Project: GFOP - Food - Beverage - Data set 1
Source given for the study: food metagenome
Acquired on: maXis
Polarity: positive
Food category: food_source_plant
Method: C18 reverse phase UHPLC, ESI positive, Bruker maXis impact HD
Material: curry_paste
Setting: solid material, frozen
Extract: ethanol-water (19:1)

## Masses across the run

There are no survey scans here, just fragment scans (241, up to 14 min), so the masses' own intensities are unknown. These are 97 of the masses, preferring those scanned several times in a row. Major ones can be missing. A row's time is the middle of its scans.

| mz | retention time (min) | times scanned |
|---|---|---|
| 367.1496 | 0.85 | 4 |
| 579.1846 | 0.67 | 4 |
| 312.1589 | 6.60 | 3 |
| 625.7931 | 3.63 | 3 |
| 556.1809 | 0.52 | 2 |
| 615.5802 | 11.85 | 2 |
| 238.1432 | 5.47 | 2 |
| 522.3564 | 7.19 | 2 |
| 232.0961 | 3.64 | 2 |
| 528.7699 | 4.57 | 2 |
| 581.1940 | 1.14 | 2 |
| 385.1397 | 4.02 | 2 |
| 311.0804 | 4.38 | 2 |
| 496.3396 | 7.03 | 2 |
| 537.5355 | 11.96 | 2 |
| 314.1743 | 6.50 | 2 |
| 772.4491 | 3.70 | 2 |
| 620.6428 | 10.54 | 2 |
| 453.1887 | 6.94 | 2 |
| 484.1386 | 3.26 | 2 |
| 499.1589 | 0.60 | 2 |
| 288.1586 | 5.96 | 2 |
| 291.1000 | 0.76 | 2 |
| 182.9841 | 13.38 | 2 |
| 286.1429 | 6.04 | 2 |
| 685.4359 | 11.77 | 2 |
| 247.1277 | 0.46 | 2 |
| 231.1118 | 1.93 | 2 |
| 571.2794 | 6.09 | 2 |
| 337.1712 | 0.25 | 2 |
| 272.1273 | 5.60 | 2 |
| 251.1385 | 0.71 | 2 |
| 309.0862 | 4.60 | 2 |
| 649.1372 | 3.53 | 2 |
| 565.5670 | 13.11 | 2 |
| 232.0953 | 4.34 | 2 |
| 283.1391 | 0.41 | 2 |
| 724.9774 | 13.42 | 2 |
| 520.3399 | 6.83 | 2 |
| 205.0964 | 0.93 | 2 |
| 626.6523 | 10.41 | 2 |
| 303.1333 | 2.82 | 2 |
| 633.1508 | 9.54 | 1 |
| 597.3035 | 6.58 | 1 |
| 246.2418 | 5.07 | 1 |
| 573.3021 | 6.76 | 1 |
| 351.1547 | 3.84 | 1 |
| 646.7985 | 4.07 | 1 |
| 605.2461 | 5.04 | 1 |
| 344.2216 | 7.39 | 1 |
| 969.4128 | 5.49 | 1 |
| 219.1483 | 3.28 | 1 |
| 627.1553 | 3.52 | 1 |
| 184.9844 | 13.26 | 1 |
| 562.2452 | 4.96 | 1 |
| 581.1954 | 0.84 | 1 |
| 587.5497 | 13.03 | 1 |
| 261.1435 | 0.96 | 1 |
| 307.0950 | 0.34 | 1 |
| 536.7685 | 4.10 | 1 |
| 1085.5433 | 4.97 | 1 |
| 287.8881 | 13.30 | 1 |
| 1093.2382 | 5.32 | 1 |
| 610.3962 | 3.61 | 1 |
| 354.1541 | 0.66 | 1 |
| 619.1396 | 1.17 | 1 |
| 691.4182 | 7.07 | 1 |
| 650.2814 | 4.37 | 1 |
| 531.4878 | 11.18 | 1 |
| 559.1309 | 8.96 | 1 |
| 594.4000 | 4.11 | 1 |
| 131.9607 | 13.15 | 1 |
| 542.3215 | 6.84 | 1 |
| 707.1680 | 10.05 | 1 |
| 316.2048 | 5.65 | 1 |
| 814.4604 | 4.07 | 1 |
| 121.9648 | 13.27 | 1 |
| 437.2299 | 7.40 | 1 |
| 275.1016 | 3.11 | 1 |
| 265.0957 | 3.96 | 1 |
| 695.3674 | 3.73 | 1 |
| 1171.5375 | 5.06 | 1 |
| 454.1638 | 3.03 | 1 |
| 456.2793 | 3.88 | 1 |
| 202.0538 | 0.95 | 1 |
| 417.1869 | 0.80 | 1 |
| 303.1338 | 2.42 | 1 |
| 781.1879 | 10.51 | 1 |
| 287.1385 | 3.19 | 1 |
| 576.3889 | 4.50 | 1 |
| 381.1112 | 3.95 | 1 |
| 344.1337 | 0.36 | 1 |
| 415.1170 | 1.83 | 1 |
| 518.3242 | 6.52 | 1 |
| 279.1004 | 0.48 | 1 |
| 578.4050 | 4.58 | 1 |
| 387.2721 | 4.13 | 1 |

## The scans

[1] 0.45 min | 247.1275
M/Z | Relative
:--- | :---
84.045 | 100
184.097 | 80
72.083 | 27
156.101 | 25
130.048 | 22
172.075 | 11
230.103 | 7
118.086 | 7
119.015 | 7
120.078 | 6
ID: [M+H]+ of C10H18N2O5; best candidate, uncertain: gamma-glutamylvaline, CC(C)C(NC(=O)CCC(N)C(=O)O)C(=O)O. Confidence 0.55.
Ranked candidates for C10H18N2O5 [M+H]+:
gamma-glutamylvaline, CC(C)C(NC(=O)CCC(N)C(=O)O)C(=O)O: 55%
2-amino-5-[[(1S)-1-carboxybutyl]amino]-5-oxopentanoic acid, CCCC(NC(=O)CCC(N)C(=O)O)C(=O)O: 4%
H-glu-val-oh, CC(C)C(NC(=O)C(N)CCC(=O)O)C(=O)O: 3%
other: 38%
Annotated peaks:
230.103 = C10H16NO5+
184.097 = C9H14NO3+
156.101 = C8H14NO2+
130.048 = C5H8NO3+
118.086 = C5H12NO2+
84.045 = C4H6NO+

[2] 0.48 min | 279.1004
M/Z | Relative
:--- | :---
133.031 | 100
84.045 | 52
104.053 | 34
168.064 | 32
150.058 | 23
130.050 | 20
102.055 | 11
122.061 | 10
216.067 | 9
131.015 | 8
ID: Formula C10H18N2O5S, ion [M+H]+. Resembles gamma-Glutamylmethionine (CSCCC(N=C(O)CCC(N)C(=O)O)C(=O)O) but not peak for peak; possibly an isomer.
Annotated peaks:
216.067 = C9H14NO3S+
168.064 = C8H10NO3+
150.058 = C5H12NO2S+
133.031 = C5H9O2S+
131.015 = C5H7O2S+
130.050 = C5H8NO3+
104.053 = C4H10NS+
102.055 = C4H8NO2+
84.045 = C4H6NO+

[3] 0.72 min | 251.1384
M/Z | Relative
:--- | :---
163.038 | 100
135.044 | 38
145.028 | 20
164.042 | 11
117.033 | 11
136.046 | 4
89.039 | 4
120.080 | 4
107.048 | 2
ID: Likely Caffeoyl putrescin, NCCCCNC(=O)C=Cc1ccc(O)c(O)c1 (C13H18N2O3, [M+H]+). Confidence 0.88. Likely class: Cinnamic acids and derivatives.
Ranked candidates for C13H18N2O3 [M+H]+:
Caffeoyl putrescin, NCCCCNC(=O)C=Cc1ccc(O)c(O)c1: 88%
other: 12%
Annotated peaks:
163.038 = C9H7O3+ caffeoyl acylium
135.044 = C8H7O2+ (*C=Cc1ccc(O)c(O)c1)
117.033 = C8H5O+

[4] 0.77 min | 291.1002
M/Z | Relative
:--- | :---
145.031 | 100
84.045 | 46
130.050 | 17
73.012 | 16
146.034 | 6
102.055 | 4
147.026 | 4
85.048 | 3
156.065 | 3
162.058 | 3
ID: C11H18N2O5S, seen as [M+H]+. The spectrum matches Glutamyl-S-allylcysteine, C=CCSCC(NC(=O)CCC(N)C(=O)O)C(=O)O (MSI level 2). A positional isomer or stereoisomer could give the same spectrum.
Annotated peaks:
162.058 = C6H12NO2S+ (*NC(CSCC=C)C(=O)O)
156.065 = C7H10NO3+
145.031 = C6H9O2S+ (*C(CSCC=C)C(=O)O)
130.050 = C5H8NO3+ (*C(=O)CCC(N)C(=O)O)
84.045 = C4H6NO+

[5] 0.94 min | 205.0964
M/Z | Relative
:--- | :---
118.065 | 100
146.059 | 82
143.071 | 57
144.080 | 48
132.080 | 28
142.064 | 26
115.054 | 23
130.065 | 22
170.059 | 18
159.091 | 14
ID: [M+H]+, C11H12N2O2, NC(Cc1c[nH]c2ccccc12)C(=O)O, Tryptophan [level 2].
Annotated peaks:
170.059 = C11H8NO+
159.091 = C10H11N2+ tryptophan immonium
146.059 = C9H8NO+
144.080 = C10H10N+
143.071 = C10H9N+•
142.064 = C10H8N+
132.080 = C9H10N+ (*Cc1c[nH]c2ccccc12)
130.065 = C9H8N+ indolylmethyl (quinolinium)
118.065 = C8H8N+ (*c1c[nH]c2ccccc12)
115.054 = C9H7+

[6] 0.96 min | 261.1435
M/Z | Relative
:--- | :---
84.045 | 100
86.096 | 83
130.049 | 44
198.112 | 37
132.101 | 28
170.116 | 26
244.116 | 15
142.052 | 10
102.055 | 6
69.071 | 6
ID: [M+H]+ of gamma-Glutamylleucine (C11H20N2O5); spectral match. O=C(O)C(N)CCC(=O)NC(CC(C)C)C(=O)O No standard was run, so an isomer is possible.
Annotated peaks:
244.116 = C11H18NO5+
198.112 = C10H16NO3+
170.116 = C9H16NO2+
132.101 = C6H14NO2+
130.049 = C5H8NO3+
86.096 = C5H12N+
84.045 = C4H6NO+

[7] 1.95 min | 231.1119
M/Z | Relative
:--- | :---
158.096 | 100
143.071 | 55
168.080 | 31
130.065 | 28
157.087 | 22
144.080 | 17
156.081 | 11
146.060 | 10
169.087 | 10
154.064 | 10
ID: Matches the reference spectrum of Tetrahydroharman-3-carboxylic acid. Formula C13H14N2O2, ion [M+H]+, structure CC1NC(C(=O)O)Cc2c1[nH]c1ccccc21.
Annotated peaks:
168.080 = C12H10N+
158.096 = C11H12N+
157.087 = C11H11N+•
154.064 = C11H8N+
146.060 = C9H8NO+
144.080 = C10H10N+
143.071 = C10H9N+•
130.065 = C9H8N+ indolylmethyl (quinolinium)

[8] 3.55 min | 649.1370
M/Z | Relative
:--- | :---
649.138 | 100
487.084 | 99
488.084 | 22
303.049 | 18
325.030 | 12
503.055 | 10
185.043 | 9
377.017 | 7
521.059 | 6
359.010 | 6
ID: [M+Na]+ of C27H30O17; a weak lead is q-Gal-glu, O=c1c(OC2OC(CO)C(O)C(O)C2O)c(-c2ccc(O)c(O)c2)oc2cc(OC3OC(CO)C(O)C(O)C3O)cc(O)c12 or something close to it. Confidence 0.52.
Ranked candidates for C27H30O17 [M+Na]+:
q-Gal-glu, O=c1c(OC2OC(CO)C(O)C(O)C2O)c(-c2ccc(O)c(O)c2)oc2cc(OC3OC(CO)C(O)C(O)C3O)cc(O)c12: 10%
other: 90%
Annotated peaks:
649.138 = precursor
359.010 = C9H11O15+
325.030 = C15H10NaO7+
303.049 = C15H11O7+

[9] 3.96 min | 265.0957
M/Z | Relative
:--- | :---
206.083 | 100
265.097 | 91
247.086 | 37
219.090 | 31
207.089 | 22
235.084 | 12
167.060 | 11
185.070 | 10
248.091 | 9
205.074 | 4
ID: Likely Perlolyrine, OCc1ccc(-c2nccc3c2[nH]c2ccccc23)o1 (C16H12N2O2, [M+H]+). Confidence 0.74.
Ranked candidates for C16H12N2O2 [M+H]+:
Perlolyrine, OCc1ccc(-c2nccc3c2[nH]c2ccccc23)o1: 74%
other: 26%
Annotated peaks:
265.097 = precursor
247.086 = C16H11N2O+
235.084 = C15H11N2O+
219.090 = C15H11N2+
206.083 = C14H10N2+•
205.074 = C14H9N2+
185.070 = C11H9N2O+
167.060 = C11H7N2+ (*c1nccc2c1[nH]c1ccccc12)

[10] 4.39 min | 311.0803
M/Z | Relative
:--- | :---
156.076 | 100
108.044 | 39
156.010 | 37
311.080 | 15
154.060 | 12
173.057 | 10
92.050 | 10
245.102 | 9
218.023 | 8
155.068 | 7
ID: Likely Sulfadimethoxine, COc1cc(NS(=O)(=O)c2ccc(N)cc2)nc(OC)n1 (C12H14N4O4S, [M+H]+). Confidence 0.79.
Ranked candidates for C12H14N4O4S [M+H]+:
Sulfadimethoxine, COc1cc(NS(=O)(=O)c2ccc(N)cc2)nc(OC)n1: 79%
sulphamoprine, COc1cc(OC)nc(NS(=O)(=O)c2ccc(N)cc2)n1: 9%
Sulfadoxine, COc1ncnc(NS(=O)(=O)c2ccc(N)cc2)c1OC: 5%
other: 7%
Annotated peaks:
311.080 = precursor
245.102 = C12H13N4O2+
218.023 = C6H8N3O4S+ (*S(=O)(=O)Nc1cc(OC)nc(OC)n1)
156.076 = C6H10N3O2+ (*Nc1cc(OC)nc(OC)n1)
156.010 = C6H6NO2S+ (*S(=O)(=O)c1ccc(N)cc1)
154.060 = C6H8N3O2+ (*Nc1cc(OC)nc(OC)n1)
108.044 = C6H6NO+
92.050 = C6H6N+ (*c1ccc(N)cc1)

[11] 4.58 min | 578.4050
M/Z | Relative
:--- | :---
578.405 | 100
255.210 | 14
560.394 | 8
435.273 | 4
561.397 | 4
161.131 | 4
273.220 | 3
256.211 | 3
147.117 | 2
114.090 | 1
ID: Likely CC1CCC2(NC1)OC1CC3C4CCC5CC(OC6OC(CO)C(O)C(O)C6O)CCC5(C)C4CCC3(C)C1C2C or a close isomer (C33H55NO7, [M+H]+). Confidence 0.71. Likely class: Steroids and steroid derivatives.
Annotated peaks:
578.405 = precursor
560.394 = C33H54NO6+
435.273 = C25H39O6+
273.220 = C19H29O+
255.210 = C19H27+
161.131 = C12H17+
114.090 = C6H12NO+

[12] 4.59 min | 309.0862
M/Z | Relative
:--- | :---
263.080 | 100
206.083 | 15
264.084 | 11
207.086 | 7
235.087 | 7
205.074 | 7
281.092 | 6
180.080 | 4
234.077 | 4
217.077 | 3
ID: Likely Flazin, O=C(O)c1cc2c([nH]c3ccccc32)c(-c2ccc(CO)o2)n1 (C17H12N2O4, [M+H]+). Confidence 0.81. Likely class: Harmala alkaloids.
Ranked candidates for C17H12N2O4 [M+H]+:
Flazin, O=C(O)c1cc2c([nH]c3ccccc32)c(-c2ccc(CO)o2)n1: 81%
other: 19%
Annotated peaks:
281.092 = C16H13N2O3+
263.080 = C16H11N2O2+
235.087 = C15H11N2O+
206.083 = C14H10N2+•
205.074 = C14H9N2+
180.080 = C13H10N+

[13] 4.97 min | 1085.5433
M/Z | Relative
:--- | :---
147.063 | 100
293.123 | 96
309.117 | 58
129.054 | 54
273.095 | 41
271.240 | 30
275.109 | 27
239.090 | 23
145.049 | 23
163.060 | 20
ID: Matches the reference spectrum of Capsianoside ii. Formula C50H84O25, ion [M+H]+, structure OC1C(CO)OC(OC2C(OC(C)(C=C)CCC=C(C)CCC=C(C)CCC=C(C)COC3OC(C)C(O)C(OC4OC(COC5OC(C)C(O)C(O)C5O)C(O)C(O)C4O)C3O)OC(CO)C(O)C2O)C(O)C1O. Regioisomers cannot be ruled out by MS2.
Annotated peaks:
309.117 = C12H21O9+
293.123 = C12H21O8+
275.109 = C12H19O7+
273.095 = C12H17O7+
271.240 = C20H31+
239.090 = C12H15O5+
163.060 = C6H11O5+
145.049 = C6H9O4+
129.054 = C6H9O3+

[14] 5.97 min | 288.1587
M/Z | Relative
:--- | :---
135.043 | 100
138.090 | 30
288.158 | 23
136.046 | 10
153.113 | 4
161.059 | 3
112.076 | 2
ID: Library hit: Piperanine; C17H21NO3; [M+H]+; O=C(C=CCCc1ccc2c(c1)OCO2)N1CCCCC1.
Annotated peaks:
288.158 = precursor
161.059 = C10H9O2+
138.090 = C8H12NO+ (*C=CC(=O)N1CCCCC1)
135.043 = C8H7O2+ methylenedioxybenzyl or methoxybenzoyl

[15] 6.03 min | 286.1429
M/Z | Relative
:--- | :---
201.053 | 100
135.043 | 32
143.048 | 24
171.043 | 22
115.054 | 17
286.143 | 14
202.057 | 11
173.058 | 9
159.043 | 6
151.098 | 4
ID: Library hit: Piperine; C17H19NO3; [M+H]+; O=C(C=CC=Cc1ccc2c(c1)OCO2)N1CCCCC1. No standard was run, so an isomer is possible.
Annotated peaks:
286.143 = precursor
201.053 = C12H9O3+ (*C(=O)C=CC=Cc1ccc2c(c1)OCO2)
173.058 = C11H9O2+ (*C=CC=Cc1ccc2c(c1)OCO2)
171.043 = C11H7O2+
159.043 = C10H7O2+
143.048 = C10H7O+
135.043 = C8H7O2+
115.054 = C9H7+

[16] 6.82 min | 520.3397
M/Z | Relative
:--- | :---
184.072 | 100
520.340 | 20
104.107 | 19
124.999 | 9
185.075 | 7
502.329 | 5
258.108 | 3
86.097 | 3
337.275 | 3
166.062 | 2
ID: Level 3: LPC 18:2 | C26H50NO7P | [M+H]+. The chain is known only by its carbons and double bonds.
Annotated peaks:
520.340 = precursor
502.329 = C26H49NO6P+
184.072 = C5H15NO4P+
124.999 = C2H6O4P+
104.107 = C5H14NO+

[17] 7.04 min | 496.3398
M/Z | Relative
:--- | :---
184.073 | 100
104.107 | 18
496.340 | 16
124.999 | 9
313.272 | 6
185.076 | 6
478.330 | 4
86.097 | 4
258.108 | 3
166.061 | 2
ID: Fragments are those of a lysophosphatidylcholine. Mass fits LPC 16:0, C24H50NO7P, as [M+H]+. The spectrum gives chain length, not branching or attachment site.
Annotated peaks:
496.340 = precursor
478.330 = C24H49NO6P+
313.272 = C19H37O3+
184.073 = C5H15NO4P+
124.999 = C2H6O4P+
104.107 = C5H14NO+

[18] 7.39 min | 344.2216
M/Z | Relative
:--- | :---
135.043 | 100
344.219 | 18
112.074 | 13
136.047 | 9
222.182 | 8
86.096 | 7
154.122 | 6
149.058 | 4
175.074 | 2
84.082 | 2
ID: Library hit: Piperolein B; C21H29NO3; [M+H]+; O=C(CCCCCCC=Cc1ccc2c(c1)OCO2)N1CCCCC1. Regioisomers cannot be ruled out by MS2.
Annotated peaks:
344.219 = precursor
154.122 = C9H16NO+ (*CCCC(=O)N1CCCCC1)
135.043 = C8H7O2+
112.074 = C6H10NO+ (*C(=O)N1CCCCC1)
86.096 = C5H12N+ (*N1CCCCC1)

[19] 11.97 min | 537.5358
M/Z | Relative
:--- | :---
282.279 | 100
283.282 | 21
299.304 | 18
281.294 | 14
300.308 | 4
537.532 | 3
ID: [M+H]+ of C34H68N2O2; a weak lead is N-[2-(hexadecanoylamino)ethyl]hexadecanamide, CCCCCCCCCCCCCCCC(=O)NCCNC(=O)CCCCCCCCCCCCCCC or something close to it. Confidence 0.68.
Annotated peaks:
537.532 = precursor
299.304 = C18H39N2O+
282.279 = C18H36NO+
281.294 = C18H37N2+

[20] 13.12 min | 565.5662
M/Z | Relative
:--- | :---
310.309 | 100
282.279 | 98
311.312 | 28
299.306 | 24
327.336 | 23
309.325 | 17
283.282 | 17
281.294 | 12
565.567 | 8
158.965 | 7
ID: [M+H]+ of C36H72N2O2; a weak lead is N-[2-(hexadecanoylamino)ethyl]octadecanamide, CCCCCCCCCCCCCCCCCC(=O)NCCNC(=O)CCCCCCCCCCCCCCC or something close to it. Confidence 0.63.
Annotated peaks:
565.567 = precursor
327.336 = C20H43N2O+
310.309 = C20H40NO+
309.325 = C20H41N2+
299.306 = C18H39N2O+
282.279 = C18H36NO+
281.294 = C18H37N2+

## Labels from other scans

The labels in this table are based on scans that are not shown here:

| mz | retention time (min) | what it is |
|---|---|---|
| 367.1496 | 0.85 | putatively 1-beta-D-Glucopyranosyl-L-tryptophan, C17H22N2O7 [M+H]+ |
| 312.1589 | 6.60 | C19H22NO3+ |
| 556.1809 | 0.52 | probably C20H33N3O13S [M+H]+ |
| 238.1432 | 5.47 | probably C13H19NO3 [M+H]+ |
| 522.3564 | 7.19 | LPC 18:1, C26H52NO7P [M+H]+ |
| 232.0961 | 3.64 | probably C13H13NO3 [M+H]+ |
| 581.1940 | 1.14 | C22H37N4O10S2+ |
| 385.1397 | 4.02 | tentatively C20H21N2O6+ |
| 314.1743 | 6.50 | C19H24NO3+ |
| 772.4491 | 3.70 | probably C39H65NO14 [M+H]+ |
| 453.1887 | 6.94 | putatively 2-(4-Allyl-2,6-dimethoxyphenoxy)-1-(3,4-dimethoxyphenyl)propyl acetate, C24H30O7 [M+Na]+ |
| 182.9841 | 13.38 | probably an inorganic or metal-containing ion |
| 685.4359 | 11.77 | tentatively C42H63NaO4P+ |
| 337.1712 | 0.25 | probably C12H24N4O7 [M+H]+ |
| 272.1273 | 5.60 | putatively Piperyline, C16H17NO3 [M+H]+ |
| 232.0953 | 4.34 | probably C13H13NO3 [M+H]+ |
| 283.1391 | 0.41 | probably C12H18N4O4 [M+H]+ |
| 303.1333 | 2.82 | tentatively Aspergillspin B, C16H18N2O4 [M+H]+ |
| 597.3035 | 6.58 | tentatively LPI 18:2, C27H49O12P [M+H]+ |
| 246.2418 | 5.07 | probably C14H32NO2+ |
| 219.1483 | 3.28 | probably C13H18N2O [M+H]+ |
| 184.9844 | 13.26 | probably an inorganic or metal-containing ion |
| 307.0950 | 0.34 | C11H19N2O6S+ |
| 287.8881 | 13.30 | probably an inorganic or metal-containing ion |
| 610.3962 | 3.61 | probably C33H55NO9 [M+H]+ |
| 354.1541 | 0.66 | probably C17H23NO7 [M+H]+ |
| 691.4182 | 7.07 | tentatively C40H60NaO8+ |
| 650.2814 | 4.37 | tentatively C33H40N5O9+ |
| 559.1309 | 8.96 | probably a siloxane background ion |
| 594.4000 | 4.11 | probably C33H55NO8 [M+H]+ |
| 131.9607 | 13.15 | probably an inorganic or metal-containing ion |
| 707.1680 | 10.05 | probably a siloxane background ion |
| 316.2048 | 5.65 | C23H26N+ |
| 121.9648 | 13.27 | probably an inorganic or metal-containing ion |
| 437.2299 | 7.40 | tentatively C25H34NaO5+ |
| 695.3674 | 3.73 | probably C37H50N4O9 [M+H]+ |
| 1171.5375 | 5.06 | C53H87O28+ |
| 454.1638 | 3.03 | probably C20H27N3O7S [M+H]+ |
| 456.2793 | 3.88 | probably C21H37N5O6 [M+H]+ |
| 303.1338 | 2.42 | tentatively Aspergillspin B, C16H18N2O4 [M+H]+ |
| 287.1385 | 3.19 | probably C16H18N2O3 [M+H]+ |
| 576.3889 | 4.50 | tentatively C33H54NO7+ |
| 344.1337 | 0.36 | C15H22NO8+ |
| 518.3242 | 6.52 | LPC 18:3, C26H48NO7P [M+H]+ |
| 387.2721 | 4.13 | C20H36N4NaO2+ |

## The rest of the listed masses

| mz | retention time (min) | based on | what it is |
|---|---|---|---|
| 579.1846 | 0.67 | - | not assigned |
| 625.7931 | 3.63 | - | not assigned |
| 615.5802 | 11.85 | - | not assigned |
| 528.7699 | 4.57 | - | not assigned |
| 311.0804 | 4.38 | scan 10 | likely Sulfadimethoxine, C12H14N4O4S [M+H]+, often an added standard |
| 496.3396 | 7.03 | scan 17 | LPC 16:0, C24H50NO7P [M+H]+ |
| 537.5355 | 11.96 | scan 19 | tentatively N-[2-(hexadecanoylamino)ethyl]hexadecanamide or an isomer, C34H68N2O2 [M+H]+, usually a lab contaminant |
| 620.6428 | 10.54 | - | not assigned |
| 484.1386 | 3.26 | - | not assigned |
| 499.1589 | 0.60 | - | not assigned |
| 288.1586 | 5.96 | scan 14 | putatively Piperanine, C17H21NO3 [M+H]+ |
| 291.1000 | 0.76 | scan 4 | putatively Glutamyl-S-allylcysteine, C11H18N2O5S [M+H]+ |
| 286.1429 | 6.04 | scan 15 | putatively Piperine, C17H19NO3 [M+H]+ |
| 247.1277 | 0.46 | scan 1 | tentatively gamma-glutamylvaline, C10H18N2O5 [M+H]+ |
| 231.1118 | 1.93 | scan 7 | putatively Tetrahydroharman-3-carboxylic acid, C13H14N2O2 [M+H]+ |
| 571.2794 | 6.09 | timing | probably [2M+H]+ of the molecule that gives 286.1429 (putatively Piperine) |
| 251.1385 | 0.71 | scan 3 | likely Caffeoyl putrescin, C13H18N2O3 [M+H]+ |
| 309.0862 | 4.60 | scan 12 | likely Flazin, C17H12N2O4 [M+H]+ |
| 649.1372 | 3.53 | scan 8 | tentatively q-Gal-glu or an isomer, C27H30O17 [M+Na]+ |
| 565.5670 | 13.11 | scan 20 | tentatively N-[2-(hexadecanoylamino)ethyl]octadecanamide or an isomer, C36H72N2O2 [M+H]+, usually a lab contaminant |
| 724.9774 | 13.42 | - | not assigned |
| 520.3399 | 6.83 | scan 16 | LPC 18:2, C26H50NO7P [M+H]+ |
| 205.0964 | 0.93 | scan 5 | putatively Tryptophan, C11H12N2O2 [M+H]+ |
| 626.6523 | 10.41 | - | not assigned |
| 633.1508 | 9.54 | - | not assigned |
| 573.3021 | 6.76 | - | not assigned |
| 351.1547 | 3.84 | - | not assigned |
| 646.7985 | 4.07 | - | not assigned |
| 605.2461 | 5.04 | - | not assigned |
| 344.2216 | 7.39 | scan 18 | putatively Piperolein B, C21H29NO3 [M+H]+ |
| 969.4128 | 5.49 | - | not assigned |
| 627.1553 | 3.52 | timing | probably [M+H]+ of the molecule that gives 649.1372 (tentatively q-Gal-glu or an isomer) |
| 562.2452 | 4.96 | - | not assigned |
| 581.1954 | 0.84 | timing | probably [2M+H]+ of the molecule that gives 291.1000 (putatively Glutamyl-S-allylcysteine) |
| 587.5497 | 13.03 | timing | probably [M+Na]+ of the molecule that gives 565.5670 (tentatively N-[2-(hexadecanoylamino)ethyl]octadecanamide or an isomer), usually a lab contaminant |
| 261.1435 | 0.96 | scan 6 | putatively gamma-Glutamylleucine or an isomer, C11H20N2O5 [M+H]+ |
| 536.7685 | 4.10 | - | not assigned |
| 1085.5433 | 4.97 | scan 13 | putatively Capsianoside ii or an isomer, C50H84O25 [M+H]+ |
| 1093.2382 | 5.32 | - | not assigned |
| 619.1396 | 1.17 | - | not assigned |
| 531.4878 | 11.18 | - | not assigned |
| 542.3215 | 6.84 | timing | probably [M+Na]+ of the molecule that gives 520.3399 (LPC 18:2) |
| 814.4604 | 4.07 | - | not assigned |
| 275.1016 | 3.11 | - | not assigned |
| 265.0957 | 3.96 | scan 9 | likely Perlolyrine, C16H12N2O2 [M+H]+ |
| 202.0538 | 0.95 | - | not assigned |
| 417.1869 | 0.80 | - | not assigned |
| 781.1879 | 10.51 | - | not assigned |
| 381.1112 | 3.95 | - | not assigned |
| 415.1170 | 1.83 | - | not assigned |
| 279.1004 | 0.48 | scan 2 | tentatively gamma-Glutamylmethionine or an isomer, C10H18N2O5S [M+H]+ |
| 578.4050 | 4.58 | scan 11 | likely CC1CCC2(NC1)OC1CC3C4CCC5CC(OC6OC(CO)C(O)C(O)C6O)CCC5(C)C4CCC3(C)C1C2C or an isomer, C33H55NO7 [M+H]+ |

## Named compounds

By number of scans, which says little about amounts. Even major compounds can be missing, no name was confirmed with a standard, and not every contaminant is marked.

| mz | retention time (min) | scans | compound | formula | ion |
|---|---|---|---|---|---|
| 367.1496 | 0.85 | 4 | putatively 1-beta-D-Glucopyranosyl-L-tryptophan | C17H22N2O7 | [M+H]+ |
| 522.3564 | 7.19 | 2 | LPC 18:1 | C26H52NO7P | [M+H]+ |
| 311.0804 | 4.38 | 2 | likely Sulfadimethoxine, often an added standard | C12H14N4O4S | [M+H]+ |
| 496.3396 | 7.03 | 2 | LPC 16:0 | C24H50NO7P | [M+H]+ |
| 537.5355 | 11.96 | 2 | tentatively N-[2-(hexadecanoylamino)ethyl]hexadecanamide or an isomer, usually a lab contaminant | C34H68N2O2 | [M+H]+ |
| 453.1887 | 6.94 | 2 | putatively 2-(4-Allyl-2,6-dimethoxyphenoxy)-1-(3,4-dimethoxyphenyl)propyl acetate | C24H30O7 | [M+Na]+ |
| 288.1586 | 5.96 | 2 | putatively Piperanine | C17H21NO3 | [M+H]+ |
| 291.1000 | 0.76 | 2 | putatively Glutamyl-S-allylcysteine | C11H18N2O5S | [M+H]+ |
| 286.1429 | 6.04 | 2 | putatively Piperine | C17H19NO3 | [M+H]+ |
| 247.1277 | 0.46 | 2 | tentatively gamma-glutamylvaline | C10H18N2O5 | [M+H]+ |
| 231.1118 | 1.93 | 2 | putatively Tetrahydroharman-3-carboxylic acid | C13H14N2O2 | [M+H]+ |
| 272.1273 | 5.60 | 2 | putatively Piperyline | C16H17NO3 | [M+H]+ |
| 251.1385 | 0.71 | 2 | likely Caffeoyl putrescin | C13H18N2O3 | [M+H]+ |
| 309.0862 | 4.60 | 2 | likely Flazin | C17H12N2O4 | [M+H]+ |
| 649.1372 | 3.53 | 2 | tentatively q-Gal-glu or an isomer | C27H30O17 | [M+Na]+ |
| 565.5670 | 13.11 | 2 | tentatively N-[2-(hexadecanoylamino)ethyl]octadecanamide or an isomer, usually a lab contaminant | C36H72N2O2 | [M+H]+ |
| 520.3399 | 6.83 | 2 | LPC 18:2 | C26H50NO7P | [M+H]+ |
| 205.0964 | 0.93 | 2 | putatively Tryptophan | C11H12N2O2 | [M+H]+ |
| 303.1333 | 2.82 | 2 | tentatively Aspergillspin B | C16H18N2O4 | [M+H]+ |
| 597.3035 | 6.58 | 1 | tentatively LPI 18:2 | C27H49O12P | [M+H]+ |
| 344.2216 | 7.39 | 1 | putatively Piperolein B | C21H29NO3 | [M+H]+ |
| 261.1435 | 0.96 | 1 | putatively gamma-Glutamylleucine or an isomer | C11H20N2O5 | [M+H]+ |
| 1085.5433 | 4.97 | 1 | putatively Capsianoside ii or an isomer | C50H84O25 | [M+H]+ |
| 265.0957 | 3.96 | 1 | likely Perlolyrine | C16H12N2O2 | [M+H]+ |
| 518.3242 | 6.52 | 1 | LPC 18:3 | C26H48NO7P | [M+H]+ |
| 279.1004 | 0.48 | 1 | tentatively gamma-Glutamylmethionine or an isomer | C10H18N2O5S | [M+H]+ |
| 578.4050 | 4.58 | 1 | likely CC1CCC2(NC1)OC1CC3C4CCC5CC(OC6OC(CO)C(O)C(O)C6O)CCC5(C)C4CCC3(C)C1C2C or an isomer | C33H55NO7 | [M+H]+ |